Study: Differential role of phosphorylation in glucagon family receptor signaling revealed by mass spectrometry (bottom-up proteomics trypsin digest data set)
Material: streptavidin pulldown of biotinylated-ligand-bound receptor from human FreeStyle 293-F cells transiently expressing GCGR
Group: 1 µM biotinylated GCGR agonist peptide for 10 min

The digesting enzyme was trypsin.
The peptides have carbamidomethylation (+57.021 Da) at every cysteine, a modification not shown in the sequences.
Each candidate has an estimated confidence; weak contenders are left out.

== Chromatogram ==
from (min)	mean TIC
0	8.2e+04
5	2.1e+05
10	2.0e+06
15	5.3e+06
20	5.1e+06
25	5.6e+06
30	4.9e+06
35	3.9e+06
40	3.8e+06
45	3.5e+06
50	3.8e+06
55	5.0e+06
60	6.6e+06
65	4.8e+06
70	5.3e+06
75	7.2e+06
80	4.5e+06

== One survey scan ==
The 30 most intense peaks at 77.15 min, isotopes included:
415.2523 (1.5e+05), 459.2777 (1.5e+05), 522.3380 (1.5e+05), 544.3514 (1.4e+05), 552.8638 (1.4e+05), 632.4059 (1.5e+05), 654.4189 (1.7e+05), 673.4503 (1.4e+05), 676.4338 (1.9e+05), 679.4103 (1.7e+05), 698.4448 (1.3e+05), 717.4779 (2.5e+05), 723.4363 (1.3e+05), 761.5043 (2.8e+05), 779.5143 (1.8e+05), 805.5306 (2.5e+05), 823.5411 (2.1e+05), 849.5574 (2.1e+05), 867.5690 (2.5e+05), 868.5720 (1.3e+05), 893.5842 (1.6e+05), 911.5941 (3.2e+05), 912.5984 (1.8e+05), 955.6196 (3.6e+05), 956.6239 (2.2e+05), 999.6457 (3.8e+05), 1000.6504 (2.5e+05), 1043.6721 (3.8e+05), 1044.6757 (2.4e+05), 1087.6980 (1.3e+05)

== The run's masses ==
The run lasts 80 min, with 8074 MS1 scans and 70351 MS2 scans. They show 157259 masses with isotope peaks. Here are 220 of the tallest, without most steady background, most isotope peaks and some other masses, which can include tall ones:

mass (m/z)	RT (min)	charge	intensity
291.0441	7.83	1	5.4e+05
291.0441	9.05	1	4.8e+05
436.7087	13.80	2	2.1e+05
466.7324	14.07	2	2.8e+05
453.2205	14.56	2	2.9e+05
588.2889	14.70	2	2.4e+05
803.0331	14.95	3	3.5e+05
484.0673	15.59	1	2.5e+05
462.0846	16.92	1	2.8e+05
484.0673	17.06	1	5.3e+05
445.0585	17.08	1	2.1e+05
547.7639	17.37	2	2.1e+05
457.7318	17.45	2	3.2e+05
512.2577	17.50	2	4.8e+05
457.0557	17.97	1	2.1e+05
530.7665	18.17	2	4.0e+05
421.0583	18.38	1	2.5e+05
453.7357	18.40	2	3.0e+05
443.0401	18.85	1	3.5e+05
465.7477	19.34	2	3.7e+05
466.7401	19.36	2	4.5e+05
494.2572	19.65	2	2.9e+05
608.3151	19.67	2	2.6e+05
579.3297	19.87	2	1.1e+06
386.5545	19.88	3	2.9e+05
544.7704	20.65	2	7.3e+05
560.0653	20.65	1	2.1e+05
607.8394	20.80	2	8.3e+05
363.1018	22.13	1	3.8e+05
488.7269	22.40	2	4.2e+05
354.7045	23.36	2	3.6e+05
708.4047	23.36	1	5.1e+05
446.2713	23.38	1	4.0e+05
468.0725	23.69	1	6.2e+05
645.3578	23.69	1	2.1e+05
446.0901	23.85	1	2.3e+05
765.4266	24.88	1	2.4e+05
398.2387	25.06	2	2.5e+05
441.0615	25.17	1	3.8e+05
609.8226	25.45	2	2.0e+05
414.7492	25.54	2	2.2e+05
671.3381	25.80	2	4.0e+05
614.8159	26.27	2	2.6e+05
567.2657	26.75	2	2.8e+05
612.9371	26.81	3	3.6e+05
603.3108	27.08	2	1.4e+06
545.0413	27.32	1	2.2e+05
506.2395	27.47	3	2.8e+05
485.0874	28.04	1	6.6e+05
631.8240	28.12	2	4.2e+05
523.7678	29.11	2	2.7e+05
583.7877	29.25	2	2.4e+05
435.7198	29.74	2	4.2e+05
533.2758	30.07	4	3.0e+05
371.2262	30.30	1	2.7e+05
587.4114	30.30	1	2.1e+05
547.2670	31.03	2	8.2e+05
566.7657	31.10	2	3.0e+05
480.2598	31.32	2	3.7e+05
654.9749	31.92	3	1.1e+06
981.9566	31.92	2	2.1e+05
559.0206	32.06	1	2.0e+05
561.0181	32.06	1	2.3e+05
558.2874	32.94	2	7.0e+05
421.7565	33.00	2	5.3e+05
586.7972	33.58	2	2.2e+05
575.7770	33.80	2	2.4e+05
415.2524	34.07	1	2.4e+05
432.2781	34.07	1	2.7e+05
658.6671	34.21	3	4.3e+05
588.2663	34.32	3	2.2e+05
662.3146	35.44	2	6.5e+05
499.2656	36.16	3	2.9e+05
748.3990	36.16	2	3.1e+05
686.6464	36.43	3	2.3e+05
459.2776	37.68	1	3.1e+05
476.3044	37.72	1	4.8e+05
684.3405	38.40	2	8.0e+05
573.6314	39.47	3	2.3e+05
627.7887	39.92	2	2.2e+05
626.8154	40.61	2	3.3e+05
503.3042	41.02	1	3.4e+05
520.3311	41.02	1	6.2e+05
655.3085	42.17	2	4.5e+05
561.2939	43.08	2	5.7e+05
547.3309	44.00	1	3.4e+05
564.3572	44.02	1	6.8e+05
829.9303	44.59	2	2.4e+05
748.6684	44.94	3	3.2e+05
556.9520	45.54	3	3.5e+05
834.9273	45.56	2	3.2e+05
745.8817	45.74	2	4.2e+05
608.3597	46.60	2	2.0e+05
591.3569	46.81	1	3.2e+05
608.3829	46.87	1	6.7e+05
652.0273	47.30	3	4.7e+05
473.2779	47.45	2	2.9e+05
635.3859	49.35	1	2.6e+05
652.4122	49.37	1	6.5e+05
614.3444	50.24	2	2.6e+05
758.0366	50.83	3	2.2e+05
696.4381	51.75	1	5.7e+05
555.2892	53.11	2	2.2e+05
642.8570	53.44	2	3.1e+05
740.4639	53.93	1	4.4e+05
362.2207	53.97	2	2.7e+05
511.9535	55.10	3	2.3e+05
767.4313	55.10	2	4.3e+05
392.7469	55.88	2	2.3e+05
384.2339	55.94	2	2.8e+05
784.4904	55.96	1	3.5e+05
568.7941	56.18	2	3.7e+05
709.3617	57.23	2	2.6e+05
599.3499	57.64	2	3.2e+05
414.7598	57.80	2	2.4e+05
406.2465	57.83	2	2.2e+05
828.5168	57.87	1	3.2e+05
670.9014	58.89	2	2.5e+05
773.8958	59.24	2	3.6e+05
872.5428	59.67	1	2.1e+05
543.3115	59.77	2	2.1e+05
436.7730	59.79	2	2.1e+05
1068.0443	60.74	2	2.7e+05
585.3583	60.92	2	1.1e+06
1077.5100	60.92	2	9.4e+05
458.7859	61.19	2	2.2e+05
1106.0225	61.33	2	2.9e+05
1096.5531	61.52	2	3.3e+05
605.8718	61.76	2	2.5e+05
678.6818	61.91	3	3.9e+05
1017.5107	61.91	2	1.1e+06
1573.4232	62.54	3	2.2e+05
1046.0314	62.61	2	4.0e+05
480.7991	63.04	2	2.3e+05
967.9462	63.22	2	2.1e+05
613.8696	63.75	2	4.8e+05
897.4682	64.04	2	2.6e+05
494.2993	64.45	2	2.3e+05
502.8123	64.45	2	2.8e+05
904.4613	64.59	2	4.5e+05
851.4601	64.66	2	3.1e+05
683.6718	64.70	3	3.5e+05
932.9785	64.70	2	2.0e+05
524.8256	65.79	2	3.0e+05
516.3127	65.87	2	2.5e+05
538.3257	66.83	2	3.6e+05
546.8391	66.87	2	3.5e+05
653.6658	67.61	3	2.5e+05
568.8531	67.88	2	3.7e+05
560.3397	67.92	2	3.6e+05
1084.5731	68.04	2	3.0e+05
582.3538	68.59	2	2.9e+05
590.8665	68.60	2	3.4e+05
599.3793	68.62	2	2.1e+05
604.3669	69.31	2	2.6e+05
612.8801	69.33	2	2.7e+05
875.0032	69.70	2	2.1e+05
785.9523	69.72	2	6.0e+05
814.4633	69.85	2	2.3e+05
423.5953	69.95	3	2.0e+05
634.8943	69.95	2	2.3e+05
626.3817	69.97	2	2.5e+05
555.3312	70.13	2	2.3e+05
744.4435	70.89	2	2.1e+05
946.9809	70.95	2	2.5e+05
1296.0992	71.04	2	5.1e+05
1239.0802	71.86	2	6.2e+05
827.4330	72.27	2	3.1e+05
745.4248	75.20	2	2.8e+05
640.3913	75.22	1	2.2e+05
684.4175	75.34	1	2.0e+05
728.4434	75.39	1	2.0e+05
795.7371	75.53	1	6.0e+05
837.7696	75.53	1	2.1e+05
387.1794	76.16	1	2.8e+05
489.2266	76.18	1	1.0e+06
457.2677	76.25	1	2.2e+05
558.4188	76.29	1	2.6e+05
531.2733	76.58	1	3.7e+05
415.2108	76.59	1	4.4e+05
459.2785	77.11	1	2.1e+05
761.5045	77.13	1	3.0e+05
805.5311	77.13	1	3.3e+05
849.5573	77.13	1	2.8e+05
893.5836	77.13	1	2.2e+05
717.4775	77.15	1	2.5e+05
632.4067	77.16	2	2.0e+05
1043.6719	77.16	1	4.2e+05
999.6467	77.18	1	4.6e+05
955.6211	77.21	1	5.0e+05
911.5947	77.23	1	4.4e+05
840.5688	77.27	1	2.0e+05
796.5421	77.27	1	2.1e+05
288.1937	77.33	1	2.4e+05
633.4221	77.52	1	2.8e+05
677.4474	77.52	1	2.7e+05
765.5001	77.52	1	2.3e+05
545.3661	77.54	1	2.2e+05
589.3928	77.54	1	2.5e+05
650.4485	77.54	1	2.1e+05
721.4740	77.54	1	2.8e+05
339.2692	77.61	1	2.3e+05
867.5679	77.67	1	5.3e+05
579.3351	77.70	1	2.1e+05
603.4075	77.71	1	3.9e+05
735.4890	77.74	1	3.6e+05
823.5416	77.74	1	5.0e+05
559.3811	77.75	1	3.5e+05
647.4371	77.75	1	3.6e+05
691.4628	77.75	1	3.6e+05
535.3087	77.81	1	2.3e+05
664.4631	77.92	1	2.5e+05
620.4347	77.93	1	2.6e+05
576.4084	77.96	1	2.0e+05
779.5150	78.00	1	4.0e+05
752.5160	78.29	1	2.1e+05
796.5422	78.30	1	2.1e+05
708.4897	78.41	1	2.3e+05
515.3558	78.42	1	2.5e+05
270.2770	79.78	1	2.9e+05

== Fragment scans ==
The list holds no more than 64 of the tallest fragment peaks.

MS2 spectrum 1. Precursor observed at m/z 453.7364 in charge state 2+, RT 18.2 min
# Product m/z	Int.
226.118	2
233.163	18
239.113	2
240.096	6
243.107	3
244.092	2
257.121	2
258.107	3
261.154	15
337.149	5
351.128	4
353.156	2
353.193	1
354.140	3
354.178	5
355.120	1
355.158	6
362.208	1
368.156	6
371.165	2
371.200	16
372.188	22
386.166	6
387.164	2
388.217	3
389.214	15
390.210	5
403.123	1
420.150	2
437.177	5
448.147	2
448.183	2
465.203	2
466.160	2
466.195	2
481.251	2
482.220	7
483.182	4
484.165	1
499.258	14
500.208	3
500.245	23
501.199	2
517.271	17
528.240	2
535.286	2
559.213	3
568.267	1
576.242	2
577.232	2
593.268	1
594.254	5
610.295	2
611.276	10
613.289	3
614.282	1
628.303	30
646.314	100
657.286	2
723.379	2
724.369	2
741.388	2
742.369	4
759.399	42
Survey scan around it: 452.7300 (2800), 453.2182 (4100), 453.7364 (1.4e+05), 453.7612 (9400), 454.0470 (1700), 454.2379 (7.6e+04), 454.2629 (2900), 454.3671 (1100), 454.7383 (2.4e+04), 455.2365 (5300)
Fragment matches: y2 +NK at 261.154, y3 +Q at 389.214, y4 +Q at 517.271, y6 +LE at 759.399, b3 +FLE at 390.210, b5 +QQ at 646.314, y4-H2O at 499.258, y6-H2O at 741.388, y6-NH3 at 742.369, y6-H2O++ at 371.200, b3-H2O at 372.188, b4-H2O at 500.245, b5-H2O at 628.303, a2 at 233.163, a3 at 362.208, EQ-H2O internal at 240.096, QN internal at 243.107, QQ internal at 257.121, EQ internal at 258.107, EQQ-H2O internal at 368.156, QQN internal at 371.165, EQQ internal at 386.166, EQQN internal at 500.208
ID: FLEQQNK
Estimated confidence: 80%
Other possibilities: other - 20%

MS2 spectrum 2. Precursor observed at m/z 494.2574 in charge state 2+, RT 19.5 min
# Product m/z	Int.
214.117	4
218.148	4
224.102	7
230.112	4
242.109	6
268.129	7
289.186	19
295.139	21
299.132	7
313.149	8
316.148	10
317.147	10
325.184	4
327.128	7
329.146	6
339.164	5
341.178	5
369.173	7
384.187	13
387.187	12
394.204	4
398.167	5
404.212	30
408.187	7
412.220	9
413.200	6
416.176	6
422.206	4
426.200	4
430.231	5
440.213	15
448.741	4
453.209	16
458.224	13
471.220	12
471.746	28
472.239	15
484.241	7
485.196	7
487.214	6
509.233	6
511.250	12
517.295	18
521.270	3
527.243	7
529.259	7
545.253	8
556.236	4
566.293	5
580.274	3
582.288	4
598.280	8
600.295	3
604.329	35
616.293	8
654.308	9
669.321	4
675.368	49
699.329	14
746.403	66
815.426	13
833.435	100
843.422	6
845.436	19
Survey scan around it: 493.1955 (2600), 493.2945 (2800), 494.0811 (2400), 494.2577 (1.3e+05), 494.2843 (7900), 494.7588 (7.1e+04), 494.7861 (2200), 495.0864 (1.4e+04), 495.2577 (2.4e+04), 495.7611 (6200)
Fragment matches: y2 +AK at 218.148, y3 +A at 289.186, y4 +D at 404.212, y5 +L at 517.295, y9++ at 430.231, b5 at 471.220, b7 +LD at 699.329, y4-NH3 at 387.187, b5-H2O at 453.209, b6-H2O at 566.293
ID: QAAEALDAAK
Estimated confidence: 98%
Other possibilities: none

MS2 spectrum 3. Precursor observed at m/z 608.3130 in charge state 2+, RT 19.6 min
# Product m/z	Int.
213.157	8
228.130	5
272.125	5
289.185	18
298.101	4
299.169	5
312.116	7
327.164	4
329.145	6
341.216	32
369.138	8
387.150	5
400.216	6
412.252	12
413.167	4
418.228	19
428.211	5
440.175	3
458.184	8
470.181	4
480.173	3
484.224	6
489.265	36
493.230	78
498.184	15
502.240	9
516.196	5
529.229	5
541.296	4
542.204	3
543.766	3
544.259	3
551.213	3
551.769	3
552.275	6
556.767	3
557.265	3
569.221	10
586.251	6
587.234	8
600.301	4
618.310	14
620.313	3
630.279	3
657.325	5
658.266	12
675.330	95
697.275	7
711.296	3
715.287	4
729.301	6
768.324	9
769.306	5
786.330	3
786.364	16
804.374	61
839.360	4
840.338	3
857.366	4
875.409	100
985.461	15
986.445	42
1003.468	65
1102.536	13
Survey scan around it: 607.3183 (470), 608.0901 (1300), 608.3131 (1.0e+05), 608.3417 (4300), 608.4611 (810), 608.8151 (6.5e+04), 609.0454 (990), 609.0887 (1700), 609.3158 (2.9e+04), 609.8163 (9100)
Fragment matches: y3 +AAK at 289.185, y4 +E at 418.228, y5 +A at 489.265, y6 +E at 618.310, y7 +G at 675.330, y8 +E at 804.374, y9 +A at 875.409, y10 +Q at 1003.468, y10++ at 502.240, y11 +V at 1102.536, y11++ at 551.769, b2 +IV at 213.157, b3 +Q at 341.216, b4 +A at 412.252, b5 +E at 541.296, y4-H2O at 400.216, y6-H2O at 600.301, y7-H2O at 657.325, y8-H2O at 786.364, y10-H2O at 985.461, y10-NH3 at 986.445, y10-H2O++ at 493.230, AEA internal at 272.125, VQA internal at 299.169, QAE internal at 329.145, AEGE internal at 387.150, VQAE internal at 428.211
ID: IVQAEGEAEAAK
Estimated confidence: 99%
Other possibilities: none

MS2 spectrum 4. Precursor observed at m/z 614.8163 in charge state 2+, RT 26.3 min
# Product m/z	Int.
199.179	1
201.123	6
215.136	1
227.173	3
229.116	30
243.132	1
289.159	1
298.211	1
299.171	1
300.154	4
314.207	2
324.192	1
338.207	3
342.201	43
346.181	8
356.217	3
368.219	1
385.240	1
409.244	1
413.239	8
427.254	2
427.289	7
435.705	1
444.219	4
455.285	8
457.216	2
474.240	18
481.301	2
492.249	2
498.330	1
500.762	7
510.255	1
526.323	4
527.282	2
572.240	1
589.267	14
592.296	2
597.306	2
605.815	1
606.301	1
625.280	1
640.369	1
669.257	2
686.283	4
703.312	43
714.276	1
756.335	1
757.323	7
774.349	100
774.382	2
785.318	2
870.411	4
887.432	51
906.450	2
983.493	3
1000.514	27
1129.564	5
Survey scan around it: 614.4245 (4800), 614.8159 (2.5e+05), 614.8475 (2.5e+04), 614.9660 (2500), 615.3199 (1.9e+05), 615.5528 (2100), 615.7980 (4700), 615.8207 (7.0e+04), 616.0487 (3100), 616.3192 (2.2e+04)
Fragment matches: y2 +NR at 289.159, y3 +G at 346.181, y4 +Q at 474.240, y5 +D at 589.267, y6 +N at 703.312, y7 +A at 774.349, y8 +I at 887.432, y8++ at 444.219, y9 +I at 1000.514, y9++ at 500.762, y10 +E at 1129.564, b2 +VE at 229.116, b3 +I at 342.201, b4 +I at 455.285, b5 +A at 526.323, b6 +N at 640.369, y4-NH3 at 457.216, y5-NH3 at 572.240, y6-NH3 at 686.283, y7-H2O at 756.335, y7-NH3 at 757.323, y8-NH3 at 870.411, y8-NH3++ at 435.705, y9-NH3 at 983.493, y9-NH3++ at 492.249, b3-H2O at 324.192, a2 at 201.123, a3 at 314.207, a4 at 427.289, a5 at 498.330, precursor-H2O++ at 605.815, precursor-NH3++ at 606.301, II-CO internal at 199.179, II internal at 227.173, EI internal at 243.132, IIA internal at 298.211, IAN internal at 299.171, EII-H2O internal at 338.207, EII internal at 356.217, EIIA internal at 427.254
ID: VEIIANDQGNR
Estimated confidence: 50%
Other possibilities: VEILANDQGNR - 50%

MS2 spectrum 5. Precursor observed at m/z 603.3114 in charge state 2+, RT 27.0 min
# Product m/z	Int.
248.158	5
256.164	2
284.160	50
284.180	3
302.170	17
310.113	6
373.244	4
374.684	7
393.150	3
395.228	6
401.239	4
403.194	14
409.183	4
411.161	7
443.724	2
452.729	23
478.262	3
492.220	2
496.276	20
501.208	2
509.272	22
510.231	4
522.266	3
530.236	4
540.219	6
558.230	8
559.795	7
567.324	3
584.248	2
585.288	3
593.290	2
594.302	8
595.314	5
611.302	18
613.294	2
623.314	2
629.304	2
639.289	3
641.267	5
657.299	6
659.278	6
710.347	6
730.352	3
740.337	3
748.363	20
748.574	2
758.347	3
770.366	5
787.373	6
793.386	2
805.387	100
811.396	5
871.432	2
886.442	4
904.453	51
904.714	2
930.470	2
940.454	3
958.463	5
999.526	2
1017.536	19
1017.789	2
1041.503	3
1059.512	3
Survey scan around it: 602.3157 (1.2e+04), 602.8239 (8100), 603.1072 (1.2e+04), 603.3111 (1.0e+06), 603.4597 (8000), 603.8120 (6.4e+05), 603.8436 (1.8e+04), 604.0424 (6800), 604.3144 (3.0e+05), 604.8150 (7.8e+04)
Fragment matches: y2 +TK at 248.158, y3 +F at 395.228, y4 +T at 496.276, y5 +D at 611.302, y6 +H at 748.363, y6++ at 374.684, y7 +G at 805.387, y7++ at 403.194, y8 +V at 904.453, y8++ at 452.729, y9 +L at 1017.536, y9++ at 509.272, y10++ +T at 559.795, b3 +STL at 302.170, b4 +V at 401.239, b6 +GH at 595.314, b7 +D at 710.347, b8 +T at 811.396, b9 +F at 958.463, b10 +T at 1059.512, y4-H2O at 478.262, y5-H2O at 593.290, y6-H2O at 730.352, y7-H2O at 787.373, y8-H2O at 886.442, y8-H2O++ at 443.724, y9-H2O at 999.526, b3-H2O at 284.160, b8-H2O at 793.386, b9-H2O at 940.454, b10-H2O at 1041.503, a4 at 373.244, a6 at 567.324, a9 at 930.470, precursor-H2O++ at 594.302, GHD internal at 310.113, VGHD internal at 409.183, GHDT internal at 411.161, HDTF internal at 501.208
ID: STLVGHDTFTK
Estimated confidence: 99%
Other possibilities: none

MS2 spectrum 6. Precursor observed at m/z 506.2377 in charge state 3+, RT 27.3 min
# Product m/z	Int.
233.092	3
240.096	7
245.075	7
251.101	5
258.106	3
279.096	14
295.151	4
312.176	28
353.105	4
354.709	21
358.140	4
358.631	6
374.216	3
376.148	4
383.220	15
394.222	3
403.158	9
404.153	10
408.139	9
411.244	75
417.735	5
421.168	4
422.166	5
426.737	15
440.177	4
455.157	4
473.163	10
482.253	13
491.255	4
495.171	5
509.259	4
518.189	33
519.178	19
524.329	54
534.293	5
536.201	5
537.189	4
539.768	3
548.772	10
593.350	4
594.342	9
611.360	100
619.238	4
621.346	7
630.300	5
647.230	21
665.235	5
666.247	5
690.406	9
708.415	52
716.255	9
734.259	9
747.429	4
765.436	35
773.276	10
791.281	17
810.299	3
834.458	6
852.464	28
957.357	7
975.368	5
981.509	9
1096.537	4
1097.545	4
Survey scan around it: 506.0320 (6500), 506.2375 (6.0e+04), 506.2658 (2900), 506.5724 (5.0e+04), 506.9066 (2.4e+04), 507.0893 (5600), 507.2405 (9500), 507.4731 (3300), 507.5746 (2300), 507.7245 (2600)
Fragment matches: y2 +HR at 312.176, y3 +V at 411.244, y4 +I at 524.329, y5 +S at 611.360, y6 +P at 708.415, y6++ at 354.709, y7 +G at 765.436, y7++ at 383.220, y8 +S at 852.464, y8++ at 426.737, y9 +E at 981.509, y9++ at 491.255, y10 +D at 1096.537, y10++ at 548.772, y11++ +Y at 630.300, b2 +QE at 258.106, b3 +Y at 421.168, b4 +D at 536.201, b5 +E at 665.235, y2-NH3 at 295.151, y3-NH3 at 394.222, y5-H2O at 593.350, y5-NH3 at 594.342, y6-H2O at 690.406, y7-H2O at 747.429, y7-H2O++ at 374.216, y8-H2O at 834.458, y8-H2O++ at 417.735, y9-H2O++ at 482.253, y10-H2O++ at 539.768, b2-H2O at 240.096, b3-H2O at 403.158, b4-H2O at 518.189, b4-NH3 at 519.178, b5-H2O at 647.230, b6-H2O at 734.259, b7-H2O at 791.281, b9-H2O at 975.368, DE internal at 245.075, YD-CO internal at 251.101, YD internal at 279.096, EYD internal at 408.139, YDES internal at 495.171, y10 iso1 at 1097.545
ID: QEYDESGPSIVHR
Estimated confidence: 99%
Other possibilities: none

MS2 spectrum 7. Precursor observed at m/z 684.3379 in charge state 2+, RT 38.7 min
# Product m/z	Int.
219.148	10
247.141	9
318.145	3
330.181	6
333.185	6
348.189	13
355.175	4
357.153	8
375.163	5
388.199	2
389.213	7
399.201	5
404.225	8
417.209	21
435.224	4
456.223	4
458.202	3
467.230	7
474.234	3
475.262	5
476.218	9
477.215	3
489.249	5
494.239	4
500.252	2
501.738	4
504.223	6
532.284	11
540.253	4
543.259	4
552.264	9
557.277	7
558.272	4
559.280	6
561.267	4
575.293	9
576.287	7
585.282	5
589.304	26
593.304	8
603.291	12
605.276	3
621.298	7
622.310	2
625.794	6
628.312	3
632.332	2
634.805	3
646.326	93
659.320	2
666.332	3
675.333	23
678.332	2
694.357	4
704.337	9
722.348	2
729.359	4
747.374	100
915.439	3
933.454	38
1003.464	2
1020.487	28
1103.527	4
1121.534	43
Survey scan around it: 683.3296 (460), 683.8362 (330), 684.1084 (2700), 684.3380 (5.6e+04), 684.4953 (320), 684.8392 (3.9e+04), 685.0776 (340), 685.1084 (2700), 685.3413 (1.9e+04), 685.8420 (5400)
Fragment matches: y3 +ASR at 333.185, y4 +A at 404.225, y5 +A at 475.262, y6 +G at 532.284, y7 +G at 589.304, y8 +G at 646.326, y9 +T at 747.374, y10 +W at 933.454, y10++ at 467.230, y11 +S at 1020.487, y12 +T at 1121.534, y12++ at 561.267, y13++ +F at 634.805, b2 +VF at 247.141, b3 +T at 348.189, b4 +S at 435.224, b5 +W at 621.298, b6 +T at 722.348, y8-H2O at 628.312, y9-H2O at 729.359, y10-H2O at 915.439, y11-NH3 at 1003.464, y11-H2O++ at 501.738, y12-H2O at 1103.527, y12-H2O++ at 552.264, y13-H2O++ at 625.794, b3-H2O at 330.181, b4-H2O at 417.209, b5-H2O at 603.291, b6-H2O at 704.337, a2 at 219.148, a5 at 593.304, a6 at 694.357, precursor-H2O++ at 675.333, TSW-H2O internal at 357.153, TSW internal at 375.163
ID: VFTSWTGGGAAASR
Estimated confidence: 99%
Other possibilities: none

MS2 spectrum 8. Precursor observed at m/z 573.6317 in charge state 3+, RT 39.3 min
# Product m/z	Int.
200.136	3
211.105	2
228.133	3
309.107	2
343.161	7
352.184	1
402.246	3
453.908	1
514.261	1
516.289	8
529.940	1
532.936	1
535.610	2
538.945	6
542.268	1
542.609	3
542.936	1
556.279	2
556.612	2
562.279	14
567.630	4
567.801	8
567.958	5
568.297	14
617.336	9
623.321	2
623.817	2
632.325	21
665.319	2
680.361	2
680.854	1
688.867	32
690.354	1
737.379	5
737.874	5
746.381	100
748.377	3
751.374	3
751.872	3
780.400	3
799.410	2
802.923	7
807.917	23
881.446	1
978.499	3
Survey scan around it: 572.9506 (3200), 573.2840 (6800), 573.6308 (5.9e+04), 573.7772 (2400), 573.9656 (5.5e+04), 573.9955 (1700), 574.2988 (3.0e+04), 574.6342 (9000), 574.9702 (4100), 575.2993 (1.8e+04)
Fragment matches: y3 +LNR at 402.246, y4 +N at 516.289, y5 +T at 617.336, y6 +Y at 780.400, y7 +T at 881.446, y8 +P at 978.499, y9++ +R at 567.801, y10++ +E at 632.325, y11++ +I at 688.867, y12++ +D at 746.381, y13++ +L at 802.923, b2 +NL at 228.133, b3 +D at 343.161, y10-H2O++ at 623.321, y10-NH3++ at 623.817, y12-H2O++ at 737.379, y12-NH3++ at 737.874, b2-NH3 at 211.105, precursor-H2O+++ at 567.630, precursor-NH3+++ at 567.958, DIER internal at 514.261
ID: NLDIERPTYTNLNR
Estimated confidence: 99%
Other possibilities: none

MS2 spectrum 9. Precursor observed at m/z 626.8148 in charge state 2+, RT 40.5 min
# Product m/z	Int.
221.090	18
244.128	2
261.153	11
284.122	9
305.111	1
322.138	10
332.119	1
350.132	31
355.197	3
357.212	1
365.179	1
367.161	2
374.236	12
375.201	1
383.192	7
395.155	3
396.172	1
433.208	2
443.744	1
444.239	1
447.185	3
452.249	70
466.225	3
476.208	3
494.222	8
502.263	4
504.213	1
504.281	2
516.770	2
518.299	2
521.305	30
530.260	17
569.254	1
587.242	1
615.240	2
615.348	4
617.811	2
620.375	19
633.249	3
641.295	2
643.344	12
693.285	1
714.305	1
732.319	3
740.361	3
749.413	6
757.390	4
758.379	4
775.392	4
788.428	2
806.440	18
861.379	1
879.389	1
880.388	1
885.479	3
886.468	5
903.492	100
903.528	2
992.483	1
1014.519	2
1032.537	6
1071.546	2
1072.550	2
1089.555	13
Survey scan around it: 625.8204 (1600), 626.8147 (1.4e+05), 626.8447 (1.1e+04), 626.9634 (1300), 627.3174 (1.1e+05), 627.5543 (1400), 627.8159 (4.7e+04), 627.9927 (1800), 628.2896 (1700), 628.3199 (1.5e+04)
Fragment matches: y2 +NK at 261.153, y3 +I at 374.236, y4 +F at 521.305, y5 +V at 620.375, y6 +E at 749.413, y7 +G at 806.440, y8 +P at 903.492, y8++ at 452.249, y9 +E at 1032.537, y9++ at 516.770, y10 +G at 1089.555, b2 +YG at 221.090, b3 +E at 350.132, b4 +P at 447.185, b5 +G at 504.213, b6 +E at 633.249, b7 +V at 732.319, b8 +F at 879.389, b9 +I at 992.483, y2-NH3 at 244.128, y3-NH3 at 357.212, y4-NH3 at 504.281, y7-H2O at 788.428, y8-H2O at 885.479, y8-NH3 at 886.468, y8-NH3++ at 443.744, y9-H2O at 1014.519, y10-H2O at 1071.546, b3-H2O at 332.119, b6-H2O at 615.240, b7-H2O at 714.305, b8-H2O at 861.379, a3 at 322.138, precursor-H2O++ at 617.811, GEP internal at 284.122, FIN internal at 375.201, PGEV internal at 383.192, GEVF internal at 433.208, PGEVF internal at 530.260, PGEVFI internal at 643.344, y10-H2O iso1 at 1072.550
ID: YGEPGEVFINK
Estimated confidence: 99%
Other possibilities: none

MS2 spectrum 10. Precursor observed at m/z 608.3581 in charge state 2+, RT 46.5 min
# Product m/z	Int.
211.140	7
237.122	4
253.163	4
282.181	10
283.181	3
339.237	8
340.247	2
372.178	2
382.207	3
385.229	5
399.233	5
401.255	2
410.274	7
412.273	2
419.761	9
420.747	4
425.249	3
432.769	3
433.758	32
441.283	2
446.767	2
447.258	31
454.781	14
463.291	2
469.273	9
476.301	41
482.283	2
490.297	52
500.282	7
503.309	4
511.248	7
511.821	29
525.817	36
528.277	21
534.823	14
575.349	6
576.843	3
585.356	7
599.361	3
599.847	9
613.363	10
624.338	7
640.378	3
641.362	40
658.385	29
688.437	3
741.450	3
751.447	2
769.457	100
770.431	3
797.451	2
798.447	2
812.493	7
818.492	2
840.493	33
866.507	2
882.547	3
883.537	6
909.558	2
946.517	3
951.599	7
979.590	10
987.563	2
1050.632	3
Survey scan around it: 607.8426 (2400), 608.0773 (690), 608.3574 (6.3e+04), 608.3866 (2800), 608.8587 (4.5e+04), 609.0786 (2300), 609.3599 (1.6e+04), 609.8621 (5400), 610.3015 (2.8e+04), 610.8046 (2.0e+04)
Fragment matches: y2 +AF at 237.122, y4 +PI at 447.258, y5 +K at 575.349, y6 +L at 688.437, y8 +EE at 946.517, b3 +LRE at 399.233, b4 +E at 528.277, b5 +L at 641.362, b6 +K at 769.457, b6++ at 385.229, b7 +P at 866.507, b7++ at 433.758, b8 +I at 979.590, b8++ at 490.297, b9 +A at 1050.632, b9++ at 525.817, b2-NH3 at 253.163, b3-NH3 at 382.207, b4-NH3 at 511.248, b5-NH3 at 624.338, b6-H2O at 751.447, b7-NH3++ at 425.249, a4 at 500.282, a5 at 613.363, a8 at 951.599, precursor-NH3++ at 599.847, PIA internal at 282.181, LKP internal at 339.237, EEL internal at 372.178, KPIA internal at 410.274
ID: LREELKPIAF
Estimated confidence: 99%
Other possibilities: none

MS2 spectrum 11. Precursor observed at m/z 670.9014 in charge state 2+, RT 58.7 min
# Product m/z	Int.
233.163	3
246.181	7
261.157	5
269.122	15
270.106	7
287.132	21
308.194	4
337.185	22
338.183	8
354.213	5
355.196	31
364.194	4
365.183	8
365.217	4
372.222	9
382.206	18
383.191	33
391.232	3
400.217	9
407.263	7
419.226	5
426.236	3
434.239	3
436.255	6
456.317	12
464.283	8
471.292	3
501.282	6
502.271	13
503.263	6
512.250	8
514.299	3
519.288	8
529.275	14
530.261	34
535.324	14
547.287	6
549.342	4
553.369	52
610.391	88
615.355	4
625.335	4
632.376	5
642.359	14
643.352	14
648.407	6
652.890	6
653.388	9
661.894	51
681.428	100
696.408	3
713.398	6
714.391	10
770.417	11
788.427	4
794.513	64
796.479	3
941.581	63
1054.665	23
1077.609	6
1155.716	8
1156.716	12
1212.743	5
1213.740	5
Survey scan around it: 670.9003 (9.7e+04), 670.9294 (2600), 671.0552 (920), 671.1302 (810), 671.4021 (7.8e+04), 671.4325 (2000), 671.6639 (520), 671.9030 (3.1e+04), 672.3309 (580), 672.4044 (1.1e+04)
Fragment matches: y2 +VK at 246.181, y4 +PL at 456.317, y5 +P at 553.369, y6 +G at 610.391, y7 +A at 681.428, y8 +L at 794.513, y9 +F at 941.581, y9++ at 471.292, y10 +I at 1054.665, y11 +T at 1155.716, y12 +G at 1212.743, b3 +QGT at 287.132, b4 +I at 400.217, b5 +F at 547.287, b8 +LAG at 788.427, b3-H2O at 269.122, b3-NH3 at 270.106, b4-H2O at 382.206, b4-NH3 at 383.191, b5-H2O at 529.275, b5-NH3 at 530.261, b6-H2O at 642.359, b7-H2O at 713.398, b8-H2O at 770.417, b11-H2O at 1077.609, a4 at 372.222, a5 at 519.288, precursor-H2O++ at 661.894, IF-CO internal at 233.163, IF internal at 261.157, PPL internal at 308.194, GPPL internal at 365.217, PPLV internal at 407.263, GTIF internal at 419.226, y11 iso1 at 1156.716, y12 iso1 at 1213.740
ID: QGTIFLAGPPLVK
Estimated confidence: 99%
Other possibilities: none

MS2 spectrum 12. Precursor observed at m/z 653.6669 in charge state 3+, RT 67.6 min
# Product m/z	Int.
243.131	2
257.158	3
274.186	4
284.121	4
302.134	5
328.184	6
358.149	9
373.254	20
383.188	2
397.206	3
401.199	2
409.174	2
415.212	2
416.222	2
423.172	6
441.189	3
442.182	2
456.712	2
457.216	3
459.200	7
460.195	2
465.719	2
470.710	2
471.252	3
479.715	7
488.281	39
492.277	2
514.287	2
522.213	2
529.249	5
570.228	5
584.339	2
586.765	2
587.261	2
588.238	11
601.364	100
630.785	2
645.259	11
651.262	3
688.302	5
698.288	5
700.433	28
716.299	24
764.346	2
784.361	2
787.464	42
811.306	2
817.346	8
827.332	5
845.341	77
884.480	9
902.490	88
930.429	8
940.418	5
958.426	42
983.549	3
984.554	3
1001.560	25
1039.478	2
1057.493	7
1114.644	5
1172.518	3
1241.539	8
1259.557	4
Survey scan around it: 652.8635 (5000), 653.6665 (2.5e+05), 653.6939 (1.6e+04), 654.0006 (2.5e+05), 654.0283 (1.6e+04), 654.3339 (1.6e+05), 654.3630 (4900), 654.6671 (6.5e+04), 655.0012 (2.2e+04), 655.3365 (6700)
Fragment matches: y2 +VR at 274.186, y3 +V at 373.254, y4 +D at 488.281, y5 +L at 601.364, y6 +V at 700.433, y7 +S at 787.464, y8 +D at 902.490, y9 +V at 1001.560, y10 +L at 1114.644, b3 +GHY at 358.149, b4 +T at 459.200, b5 +E at 588.238, b6 +G at 645.259, b7 +A at 716.299, b8 +E at 845.341, b8++ at 423.172, b9 +L at 958.426, b9++ at 479.715, b10 +V at 1057.493, b10++ at 529.249, b11 +D at 1172.518, b11++ at 586.765, b12 +S at 1259.557, y2-NH3 at 257.158, y4-NH3 at 471.252, y5-NH3 at 584.339, y8-H2O at 884.480, y9-H2O at 983.549, y9-H2O++ at 492.277, b4-H2O at 441.189, b5-H2O at 570.228, b7-H2O at 698.288, b8-H2O at 827.332, b9-H2O at 940.418, b9-H2O++ at 470.710, b10-H2O at 1039.478, b12-H2O at 1241.539, a7 at 688.302, a8 at 817.346, a9 at 930.429, VDS-H2O internal at 284.121, VDS internal at 302.134, LVD internal at 328.184, VDSV internal at 401.199, b11++ iso1 at 587.261, y9-H2O iso1 at 984.554
ID: GHYTEGAELVDSVLDVVR
Estimated confidence: 99%
Other possibilities: none

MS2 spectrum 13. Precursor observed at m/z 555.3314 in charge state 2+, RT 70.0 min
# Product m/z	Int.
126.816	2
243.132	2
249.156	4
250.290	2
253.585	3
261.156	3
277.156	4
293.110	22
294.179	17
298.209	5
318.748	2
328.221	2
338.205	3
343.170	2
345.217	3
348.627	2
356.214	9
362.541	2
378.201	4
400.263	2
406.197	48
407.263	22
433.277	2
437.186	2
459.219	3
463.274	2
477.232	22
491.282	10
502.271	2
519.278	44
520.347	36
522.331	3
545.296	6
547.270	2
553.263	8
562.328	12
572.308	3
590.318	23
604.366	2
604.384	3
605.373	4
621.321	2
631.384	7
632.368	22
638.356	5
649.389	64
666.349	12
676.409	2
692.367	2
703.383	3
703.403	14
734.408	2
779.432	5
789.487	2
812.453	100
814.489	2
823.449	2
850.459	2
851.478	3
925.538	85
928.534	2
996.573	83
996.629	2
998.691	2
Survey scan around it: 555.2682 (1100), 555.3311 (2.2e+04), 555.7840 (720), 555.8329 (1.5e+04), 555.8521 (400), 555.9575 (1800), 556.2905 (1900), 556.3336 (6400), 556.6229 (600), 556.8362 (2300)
Fragment matches: y2 +FK at 294.179, y3 +L at 407.263, y4 +L at 520.347, y5 +E at 649.389, y6 +Y at 812.453, y7 +I at 925.538, y7++ at 463.274, y8 +A at 996.573, b3 +IAI at 298.209, b5 +YE at 590.318, b6 +L at 703.403, y2-NH3 at 277.156, y5-H2O at 631.384, y5-NH3 at 632.368, b5-H2O at 572.308, EL internal at 243.132, YE internal at 293.110, ELL-H2O internal at 338.205, ELL internal at 356.214, IYE internal at 406.197, AIYE internal at 477.232, IYEL internal at 519.278
ID: IAIYELLFK
Estimated confidence: 99%
Other possibilities: none

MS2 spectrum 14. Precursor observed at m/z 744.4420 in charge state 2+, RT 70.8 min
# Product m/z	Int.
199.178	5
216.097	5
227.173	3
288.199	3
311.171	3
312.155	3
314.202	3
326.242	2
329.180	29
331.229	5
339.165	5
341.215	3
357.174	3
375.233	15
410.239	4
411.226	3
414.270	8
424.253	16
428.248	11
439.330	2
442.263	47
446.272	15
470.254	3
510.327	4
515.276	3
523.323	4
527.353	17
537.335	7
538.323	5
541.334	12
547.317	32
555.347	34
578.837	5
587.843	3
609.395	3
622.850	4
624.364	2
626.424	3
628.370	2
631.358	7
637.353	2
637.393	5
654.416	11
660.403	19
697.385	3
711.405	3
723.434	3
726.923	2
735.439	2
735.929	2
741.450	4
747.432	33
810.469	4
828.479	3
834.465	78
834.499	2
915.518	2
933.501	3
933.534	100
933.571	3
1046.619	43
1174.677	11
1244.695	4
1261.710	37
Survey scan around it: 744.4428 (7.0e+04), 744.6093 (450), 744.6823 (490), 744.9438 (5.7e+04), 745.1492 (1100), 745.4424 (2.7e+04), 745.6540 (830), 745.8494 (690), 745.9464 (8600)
Fragment matches: y2 +LR at 288.199, y3 +S at 375.233, y4 +A at 446.272, y5 +T at 547.317, y6 +I at 660.403, y7 +S at 747.432, y8 +S at 834.465, y9 +V at 933.534, y10 +I at 1046.619, y11 +Q at 1174.677, y11++ at 587.843, y12 +S at 1261.710, y12++ at 631.358, b2 +LI at 227.173, b3 +S at 314.202, b4 +Q at 442.263, b5 +I at 555.347, b6 +V at 654.416, b7 +S at 741.450, b8 +S at 828.479, y9-H2O at 915.518, y11-H2O++ at 578.837, y12-NH3 at 1244.695, y12-NH3++ at 622.850, b4-H2O at 424.253, b5-H2O at 537.335, b5-NH3 at 538.323, b6-NH3 at 637.393, b7-H2O at 723.434, b8-H2O at 810.469, a2 at 199.178, a4 at 414.270, a5 at 527.353, a6 at 626.424, precursor-H2O++ at 735.439, precursor-NH3++ at 735.929, SQ internal at 216.097, ISQ-H2O internal at 311.171, ISQ internal at 329.180, QIV internal at 341.215, SQIV internal at 428.248
ID: LISQIVSSITASLR
Estimated confidence: 99%
Other possibilities: none

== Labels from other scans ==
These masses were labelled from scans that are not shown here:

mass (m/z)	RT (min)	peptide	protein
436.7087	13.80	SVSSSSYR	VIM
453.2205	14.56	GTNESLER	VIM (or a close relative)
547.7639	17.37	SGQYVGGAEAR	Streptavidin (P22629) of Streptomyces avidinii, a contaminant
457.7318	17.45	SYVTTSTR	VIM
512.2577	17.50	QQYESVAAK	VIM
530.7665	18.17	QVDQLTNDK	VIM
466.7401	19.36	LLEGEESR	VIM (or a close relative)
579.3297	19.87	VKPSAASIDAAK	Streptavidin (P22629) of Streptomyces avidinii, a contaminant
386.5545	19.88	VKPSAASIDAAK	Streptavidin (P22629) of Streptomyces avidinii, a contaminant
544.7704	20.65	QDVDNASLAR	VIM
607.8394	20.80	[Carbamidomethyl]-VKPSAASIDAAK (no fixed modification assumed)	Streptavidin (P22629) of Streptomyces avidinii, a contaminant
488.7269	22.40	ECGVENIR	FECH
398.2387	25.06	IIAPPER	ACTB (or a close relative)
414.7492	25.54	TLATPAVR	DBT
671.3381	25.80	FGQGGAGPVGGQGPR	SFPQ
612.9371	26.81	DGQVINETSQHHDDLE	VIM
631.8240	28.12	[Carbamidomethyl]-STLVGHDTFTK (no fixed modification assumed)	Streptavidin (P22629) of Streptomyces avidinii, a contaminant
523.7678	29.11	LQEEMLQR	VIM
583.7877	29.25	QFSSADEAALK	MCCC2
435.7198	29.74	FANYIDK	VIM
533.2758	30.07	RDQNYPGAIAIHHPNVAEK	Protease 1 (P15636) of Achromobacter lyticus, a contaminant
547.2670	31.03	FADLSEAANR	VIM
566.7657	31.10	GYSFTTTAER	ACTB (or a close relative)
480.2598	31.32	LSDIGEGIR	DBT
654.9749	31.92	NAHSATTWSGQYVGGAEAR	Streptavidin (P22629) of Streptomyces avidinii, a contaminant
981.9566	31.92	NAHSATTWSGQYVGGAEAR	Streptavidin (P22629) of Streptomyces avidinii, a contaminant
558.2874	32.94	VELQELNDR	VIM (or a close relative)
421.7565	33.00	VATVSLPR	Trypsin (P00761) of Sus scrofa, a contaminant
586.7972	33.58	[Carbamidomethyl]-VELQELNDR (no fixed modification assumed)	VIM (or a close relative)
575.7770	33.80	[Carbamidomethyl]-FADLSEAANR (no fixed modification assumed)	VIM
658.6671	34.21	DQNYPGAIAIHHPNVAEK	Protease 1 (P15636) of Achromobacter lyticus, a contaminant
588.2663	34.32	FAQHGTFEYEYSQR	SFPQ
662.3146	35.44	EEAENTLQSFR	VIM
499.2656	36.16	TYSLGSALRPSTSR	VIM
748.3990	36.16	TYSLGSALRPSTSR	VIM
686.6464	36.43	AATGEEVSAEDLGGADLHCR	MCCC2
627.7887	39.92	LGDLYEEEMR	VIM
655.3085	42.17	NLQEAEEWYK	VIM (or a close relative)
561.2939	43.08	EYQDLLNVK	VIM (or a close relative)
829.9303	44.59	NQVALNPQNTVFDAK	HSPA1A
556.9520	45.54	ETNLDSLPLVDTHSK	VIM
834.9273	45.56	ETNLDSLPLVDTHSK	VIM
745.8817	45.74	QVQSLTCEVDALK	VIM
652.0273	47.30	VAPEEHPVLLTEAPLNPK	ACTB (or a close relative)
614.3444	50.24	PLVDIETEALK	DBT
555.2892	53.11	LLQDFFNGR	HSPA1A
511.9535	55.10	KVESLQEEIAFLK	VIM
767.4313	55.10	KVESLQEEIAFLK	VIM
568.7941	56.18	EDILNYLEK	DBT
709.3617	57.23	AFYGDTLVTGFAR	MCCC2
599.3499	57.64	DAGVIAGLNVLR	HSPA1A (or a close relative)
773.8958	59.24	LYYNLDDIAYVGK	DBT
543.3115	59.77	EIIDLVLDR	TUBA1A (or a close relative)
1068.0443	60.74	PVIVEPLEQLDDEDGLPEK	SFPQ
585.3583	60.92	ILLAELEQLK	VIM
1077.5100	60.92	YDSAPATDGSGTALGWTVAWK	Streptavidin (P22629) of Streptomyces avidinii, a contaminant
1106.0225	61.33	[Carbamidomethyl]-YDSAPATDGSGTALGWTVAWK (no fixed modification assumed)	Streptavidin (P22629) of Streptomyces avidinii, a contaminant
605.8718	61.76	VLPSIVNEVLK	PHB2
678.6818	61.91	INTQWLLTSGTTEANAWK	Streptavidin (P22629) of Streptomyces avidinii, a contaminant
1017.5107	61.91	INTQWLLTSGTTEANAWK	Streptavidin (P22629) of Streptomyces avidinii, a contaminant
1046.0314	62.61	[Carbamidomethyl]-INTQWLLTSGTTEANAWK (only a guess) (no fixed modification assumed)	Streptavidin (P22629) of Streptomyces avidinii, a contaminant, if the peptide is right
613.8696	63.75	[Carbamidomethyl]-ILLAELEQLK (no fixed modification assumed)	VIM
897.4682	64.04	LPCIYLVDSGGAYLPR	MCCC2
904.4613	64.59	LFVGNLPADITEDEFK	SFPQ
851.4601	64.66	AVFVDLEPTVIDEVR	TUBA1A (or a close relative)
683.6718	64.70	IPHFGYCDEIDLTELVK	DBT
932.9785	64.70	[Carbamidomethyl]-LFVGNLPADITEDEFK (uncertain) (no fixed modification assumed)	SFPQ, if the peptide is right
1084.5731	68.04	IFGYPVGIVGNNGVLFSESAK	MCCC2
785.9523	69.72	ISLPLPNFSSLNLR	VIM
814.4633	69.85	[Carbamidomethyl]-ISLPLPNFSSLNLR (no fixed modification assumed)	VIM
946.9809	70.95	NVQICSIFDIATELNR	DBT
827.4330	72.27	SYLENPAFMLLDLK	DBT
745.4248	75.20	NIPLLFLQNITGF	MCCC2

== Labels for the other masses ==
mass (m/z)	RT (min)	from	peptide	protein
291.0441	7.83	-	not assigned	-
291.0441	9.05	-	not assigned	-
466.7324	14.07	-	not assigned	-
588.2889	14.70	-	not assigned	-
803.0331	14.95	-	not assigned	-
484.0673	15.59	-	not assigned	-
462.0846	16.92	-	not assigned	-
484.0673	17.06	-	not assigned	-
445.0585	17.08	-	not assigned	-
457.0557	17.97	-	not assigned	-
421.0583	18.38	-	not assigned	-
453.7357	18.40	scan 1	FLEQQNK (uncertain)	VIM (or a close relative), if the peptide is right
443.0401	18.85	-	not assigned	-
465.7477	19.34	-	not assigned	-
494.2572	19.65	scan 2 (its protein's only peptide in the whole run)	QAAEALDAAK	ALPI (rests on one peptide)
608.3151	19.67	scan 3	IVQAEGEAEAAK	PHB2
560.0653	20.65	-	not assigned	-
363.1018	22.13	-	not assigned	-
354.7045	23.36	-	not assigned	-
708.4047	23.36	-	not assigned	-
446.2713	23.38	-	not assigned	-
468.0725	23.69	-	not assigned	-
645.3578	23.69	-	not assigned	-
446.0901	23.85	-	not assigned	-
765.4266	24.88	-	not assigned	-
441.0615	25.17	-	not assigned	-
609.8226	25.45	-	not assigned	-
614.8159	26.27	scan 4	VEIIANDQGNR (I or L uncertain)	HSPA1A (or a close relative)
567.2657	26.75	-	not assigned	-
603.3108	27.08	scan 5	STLVGHDTFTK	Streptavidin (P22629) of Streptomyces avidinii, a contaminant
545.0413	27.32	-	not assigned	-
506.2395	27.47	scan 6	QEYDESGPSIVHR	ACTB (or a close relative)
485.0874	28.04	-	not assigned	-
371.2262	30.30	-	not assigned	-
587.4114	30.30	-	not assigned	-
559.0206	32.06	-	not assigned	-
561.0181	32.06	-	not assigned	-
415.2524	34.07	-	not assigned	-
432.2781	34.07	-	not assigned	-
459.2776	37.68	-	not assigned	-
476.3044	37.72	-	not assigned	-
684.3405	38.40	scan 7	VFTSWTGGGAAASR	Protease 1 (P15636) of Achromobacter lyticus, a contaminant
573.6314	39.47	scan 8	NLDIERPTYTNLNR	TUBA1A (or a close relative)
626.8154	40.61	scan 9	YGEPGEVFINK	SFPQ
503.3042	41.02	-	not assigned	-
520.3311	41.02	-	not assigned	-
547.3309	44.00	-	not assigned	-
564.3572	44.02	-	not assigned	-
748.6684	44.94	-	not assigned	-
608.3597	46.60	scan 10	LREELKPIAF	DBT
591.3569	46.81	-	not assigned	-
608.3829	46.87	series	likely a PEG-type polymer or detergent, one of a series with steps of C2H4O	-
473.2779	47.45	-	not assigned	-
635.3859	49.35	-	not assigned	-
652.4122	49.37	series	likely a PEG-type polymer or detergent, one of a series with steps of C2H4O	-
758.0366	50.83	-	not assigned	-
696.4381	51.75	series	likely a PEG-type polymer or detergent, one of a series with steps of C2H4O	-
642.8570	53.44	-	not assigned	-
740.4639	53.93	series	likely a PEG-type polymer or detergent, one of a series with steps of C2H4O	-
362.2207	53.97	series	likely a PEG-type polymer or detergent, one of a series with steps of C2H4O	-
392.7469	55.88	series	likely a PEG-type polymer or detergent, one of a series with steps of C2H4O	-
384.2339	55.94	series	likely a PEG-type polymer or detergent, one of a series with steps of C2H4O	-
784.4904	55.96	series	likely a PEG-type polymer or detergent, one of a series with steps of C2H4O	-
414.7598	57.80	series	likely a PEG-type polymer or detergent, one of a series with steps of C2H4O	-
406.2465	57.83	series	likely a PEG-type polymer or detergent, one of a series with steps of C2H4O	-
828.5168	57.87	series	likely a PEG-type polymer or detergent, one of a series with steps of C2H4O	-
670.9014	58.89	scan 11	QGTIFLAGPPLVK	MCCC2
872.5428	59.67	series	likely a PEG-type polymer or detergent, one of a series with steps of C2H4O	-
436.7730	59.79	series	likely a PEG-type polymer or detergent, one of a series with steps of C2H4O	-
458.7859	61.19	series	likely a PEG-type polymer or detergent, one of a series with steps of C2H4O	-
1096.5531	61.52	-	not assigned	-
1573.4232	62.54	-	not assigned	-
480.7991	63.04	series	likely a PEG-type polymer or detergent, one of a series with steps of C2H4O	-
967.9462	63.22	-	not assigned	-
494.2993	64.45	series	likely a PEG-type polymer or detergent, one of a series with steps of C2H4O	-
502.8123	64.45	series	likely a PEG-type polymer or detergent, one of a series with steps of C2H4O	-
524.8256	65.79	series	likely a PEG-type polymer or detergent, one of a series with steps of C2H4O	-
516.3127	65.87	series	likely a PEG-type polymer or detergent, one of a series with steps of C2H4O	-
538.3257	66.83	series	likely a PEG-type polymer or detergent, one of a series with steps of C2H4O	-
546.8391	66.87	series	likely a PEG-type polymer or detergent, one of a series with steps of C2H4O	-
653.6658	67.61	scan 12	GHYTEGAELVDSVLDVVR	TUBB (or a close relative)
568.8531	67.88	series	likely a PEG-type polymer or detergent, one of a series with steps of C2H4O	-
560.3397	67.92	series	likely a PEG-type polymer or detergent, one of a series with steps of C2H4O	-
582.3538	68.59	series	likely a PEG-type polymer or detergent, one of a series with steps of C2H4O	-
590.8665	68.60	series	likely a PEG-type polymer or detergent, one of a series with steps of C2H4O	-
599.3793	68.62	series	likely a PEG-type polymer or detergent, one of a series with steps of C2H4O	-
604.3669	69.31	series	likely a PEG-type polymer or detergent, one of a series with steps of C2H4O	-
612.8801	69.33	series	likely a PEG-type polymer or detergent, one of a series with steps of C2H4O	-
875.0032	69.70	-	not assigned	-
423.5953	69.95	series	likely a PEG-type polymer or detergent, one of a series with steps of C2H4O	-
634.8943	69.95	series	likely a PEG-type polymer or detergent, one of a series with steps of C2H4O	-
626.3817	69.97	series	likely a PEG-type polymer or detergent, one of a series with steps of C2H4O	-
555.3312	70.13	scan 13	IAIYELLFK	RPS10
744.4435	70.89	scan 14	LISQIVSSITASLR	TUBA1B (or a close relative)
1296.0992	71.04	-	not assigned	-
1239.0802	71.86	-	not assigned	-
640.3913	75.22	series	likely a PEG-type polymer or detergent, one of a series with steps of C2H4O	-
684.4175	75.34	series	likely a PEG-type polymer or detergent, one of a series with steps of C2H4O	-
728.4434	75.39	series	likely a PEG-type polymer or detergent, one of a series with steps of C2H4O	-
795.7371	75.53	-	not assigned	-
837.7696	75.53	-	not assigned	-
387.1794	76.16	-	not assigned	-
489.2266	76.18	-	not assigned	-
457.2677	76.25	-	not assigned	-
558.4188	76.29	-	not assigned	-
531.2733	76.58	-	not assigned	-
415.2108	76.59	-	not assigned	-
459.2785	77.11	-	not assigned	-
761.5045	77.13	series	likely a PEG-type polymer or detergent, one of a series with steps of C2H4O	-
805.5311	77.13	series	likely a PEG-type polymer or detergent, one of a series with steps of C2H4O	-
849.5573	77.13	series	likely a PEG-type polymer or detergent, one of a series with steps of C2H4O	-
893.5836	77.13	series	likely a PEG-type polymer or detergent, one of a series with steps of C2H4O	-
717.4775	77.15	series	likely a PEG-type polymer or detergent, one of a series with steps of C2H4O	-
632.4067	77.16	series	likely a PEG-type polymer or detergent, one of a series with steps of C2H4O	-
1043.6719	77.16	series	likely a PEG-type polymer or detergent, one of a series with steps of C2H4O	-
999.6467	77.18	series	likely a PEG-type polymer or detergent, one of a series with steps of C2H4O	-
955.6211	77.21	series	likely a PEG-type polymer or detergent, one of a series with steps of C2H4O	-
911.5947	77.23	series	likely a PEG-type polymer or detergent, one of a series with steps of C2H4O	-
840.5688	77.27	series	likely a PEG-type polymer or detergent, one of a series with steps of C2H4O	-
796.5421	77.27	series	likely a PEG-type polymer or detergent, one of a series with steps of C2H4O	-
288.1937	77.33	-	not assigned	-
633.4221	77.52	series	likely a PEG-type polymer or detergent, one of a series with steps of C2H4O	-
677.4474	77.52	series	likely a PEG-type polymer or detergent, one of a series with steps of C2H4O	-
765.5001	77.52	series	likely a PEG-type polymer or detergent, one of a series with steps of C2H4O	-
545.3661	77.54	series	likely a PEG-type polymer or detergent, one of a series with steps of C2H4O	-
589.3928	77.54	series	likely a PEG-type polymer or detergent, one of a series with steps of C2H4O	-
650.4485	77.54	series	likely a PEG-type polymer or detergent, one of a series with steps of C2H4O	-
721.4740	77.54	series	likely a PEG-type polymer or detergent, one of a series with steps of C2H4O	-
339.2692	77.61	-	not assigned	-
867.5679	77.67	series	likely a PEG-type polymer or detergent, one of a series with steps of C2H4O	-
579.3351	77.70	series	likely a PEG-type polymer or detergent, one of a series with steps of C2H4O	-
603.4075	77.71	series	likely a PEG-type polymer or detergent, one of a series with steps of C2H4O	-
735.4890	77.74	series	likely a PEG-type polymer or detergent, one of a series with steps of C2H4O	-
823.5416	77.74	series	likely a PEG-type polymer or detergent, one of a series with steps of C2H4O	-
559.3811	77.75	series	likely a PEG-type polymer or detergent, one of a series with steps of C2H4O	-
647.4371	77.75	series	likely a PEG-type polymer or detergent, one of a series with steps of C2H4O	-
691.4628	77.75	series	likely a PEG-type polymer or detergent, one of a series with steps of C2H4O	-
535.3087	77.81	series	likely a PEG-type polymer or detergent, one of a series with steps of C2H4O	-
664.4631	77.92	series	likely a PEG-type polymer or detergent, one of a series with steps of C2H4O	-
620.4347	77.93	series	likely a PEG-type polymer or detergent, one of a series with steps of C2H4O	-
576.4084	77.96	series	likely a PEG-type polymer or detergent, one of a series with steps of C2H4O	-
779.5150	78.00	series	likely a PEG-type polymer or detergent, one of a series with steps of C2H4O	-
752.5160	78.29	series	likely a PEG-type polymer or detergent, one of a series with steps of C2H4O	-
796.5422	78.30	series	likely a PEG-type polymer or detergent, one of a series with steps of C2H4O	-
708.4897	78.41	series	likely a PEG-type polymer or detergent, one of a series with steps of C2H4O	-
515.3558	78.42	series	likely a PEG-type polymer or detergent, one of a series with steps of C2H4O	-
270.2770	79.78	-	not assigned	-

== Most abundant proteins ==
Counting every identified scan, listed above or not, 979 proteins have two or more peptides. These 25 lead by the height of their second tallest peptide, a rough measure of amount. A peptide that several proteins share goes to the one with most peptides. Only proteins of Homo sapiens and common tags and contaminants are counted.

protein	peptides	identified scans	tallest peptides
Streptavidin (P22629, Streptomyces avidinii), a common contaminant	49	559	1.4e+06 1.3e+06 1.1e+06
Vimentin (VIM, P08670)	75	713	1.1e+06 8.2e+05 7.3e+05
Protease 1 (P15636, Achromobacter lyticus), a common contaminant	39	228	8.0e+05 4.3e+05 3.5e+05
Splicing factor, proline- and glutamine-rich (SFPQ, P23246)	55	457	4.5e+05 4.0e+05 3.4e+05
Lipoamide acyltransferase component of branched-chain alpha-keto acid dehydrogenase complex, mitochondrial (DBT, P11182)	37	341	3.7e+05 3.7e+05 3.6e+05
Actin, cytoplasmic 1 (ACTB, P60709)	46	298	4.7e+05 3.4e+05 3.0e+05
Methylcrotonoyl-CoA carboxylase beta chain, mitochondrial (MCCC2, Q9HCC0)	78	491	3.0e+05 2.8e+05 2.6e+05
Heat shock 70 kDa protein 1A (HSPA1A, P0DMV8)	66	422	3.2e+05 2.6e+05 2.5e+05
Prohibitin-2 (PHB2, Q99623)	23	143	2.6e+05 2.5e+05 2.0e+05
Tubulin alpha-1A chain (TUBA1A, Q71U36) (or a close relative)	45	267	3.1e+05 2.3e+05 2.1e+05
Tubulin beta chain (TUBB, P07437)	47	315	2.5e+05 2.2e+05 1.8e+05
Non-POU domain-containing octamer-binding protein (NONO, Q15233)	38	216	1.8e+05 1.7e+05 1.2e+05
Prohibitin 1 (PHB1, P35232)	31	165	2.6e+05 1.7e+05 1.7e+05
Propionyl-CoA carboxylase beta chain, mitochondrial (PCCB, P05166)	31	227	1.7e+05 1.5e+05 1.4e+05
ADP/ATP translocase 2 (SLC25A5, P05141)	33	132	1.6e+05 1.5e+05 1.3e+05
Polyadenylate-binding protein 1 (PABPC1, P11940)	42	179	1.5e+05 1.3e+05 1.0e+05
Dihydrolipoyllysine-residue acetyltransferase component of pyruvate dehydrogenase complex, mitochondrial (DLAT, P10515)	28	167	1.3e+05 1.3e+05 1.1e+05
Heterogeneous nuclear ribonucleoprotein A1 (HNRNPA1, P09651) (or a close relative)	23	125	1.3e+05 1.3e+05 9.7e+04
Elongation factor 1-alpha 1 (EEF1A1, P68104) (or a close relative)	24	118	1.4e+05 1.3e+05 1.2e+05
Small ribosomal subunit protein uS13 (RPS18, P62269)	12	68	1.5e+05 1.3e+05 1.3e+05
Tubulin alpha-1B chain (TUBA1B, P68363) (or a close relative)	3	17	2.1e+05 1.3e+05 2800
Insulin-like growth factor 2 mRNA-binding protein 1 (IGF2BP1, Q9NZI8)	33	183	1.2e+05 1.2e+05 1.1e+05
Histone H2AX (H2AX, P16104) (or a close relative)	11	41	1.4e+05 1.2e+05 9.0e+04
Histone H1.2 (H1-2, P16403)	6	26	1.2e+05 1.2e+05 6.1e+04
Ras GTPase-activating protein-binding protein 2 (G3BP2, Q9UN86)	25	120	1.1e+05 1.1e+05 6.6e+04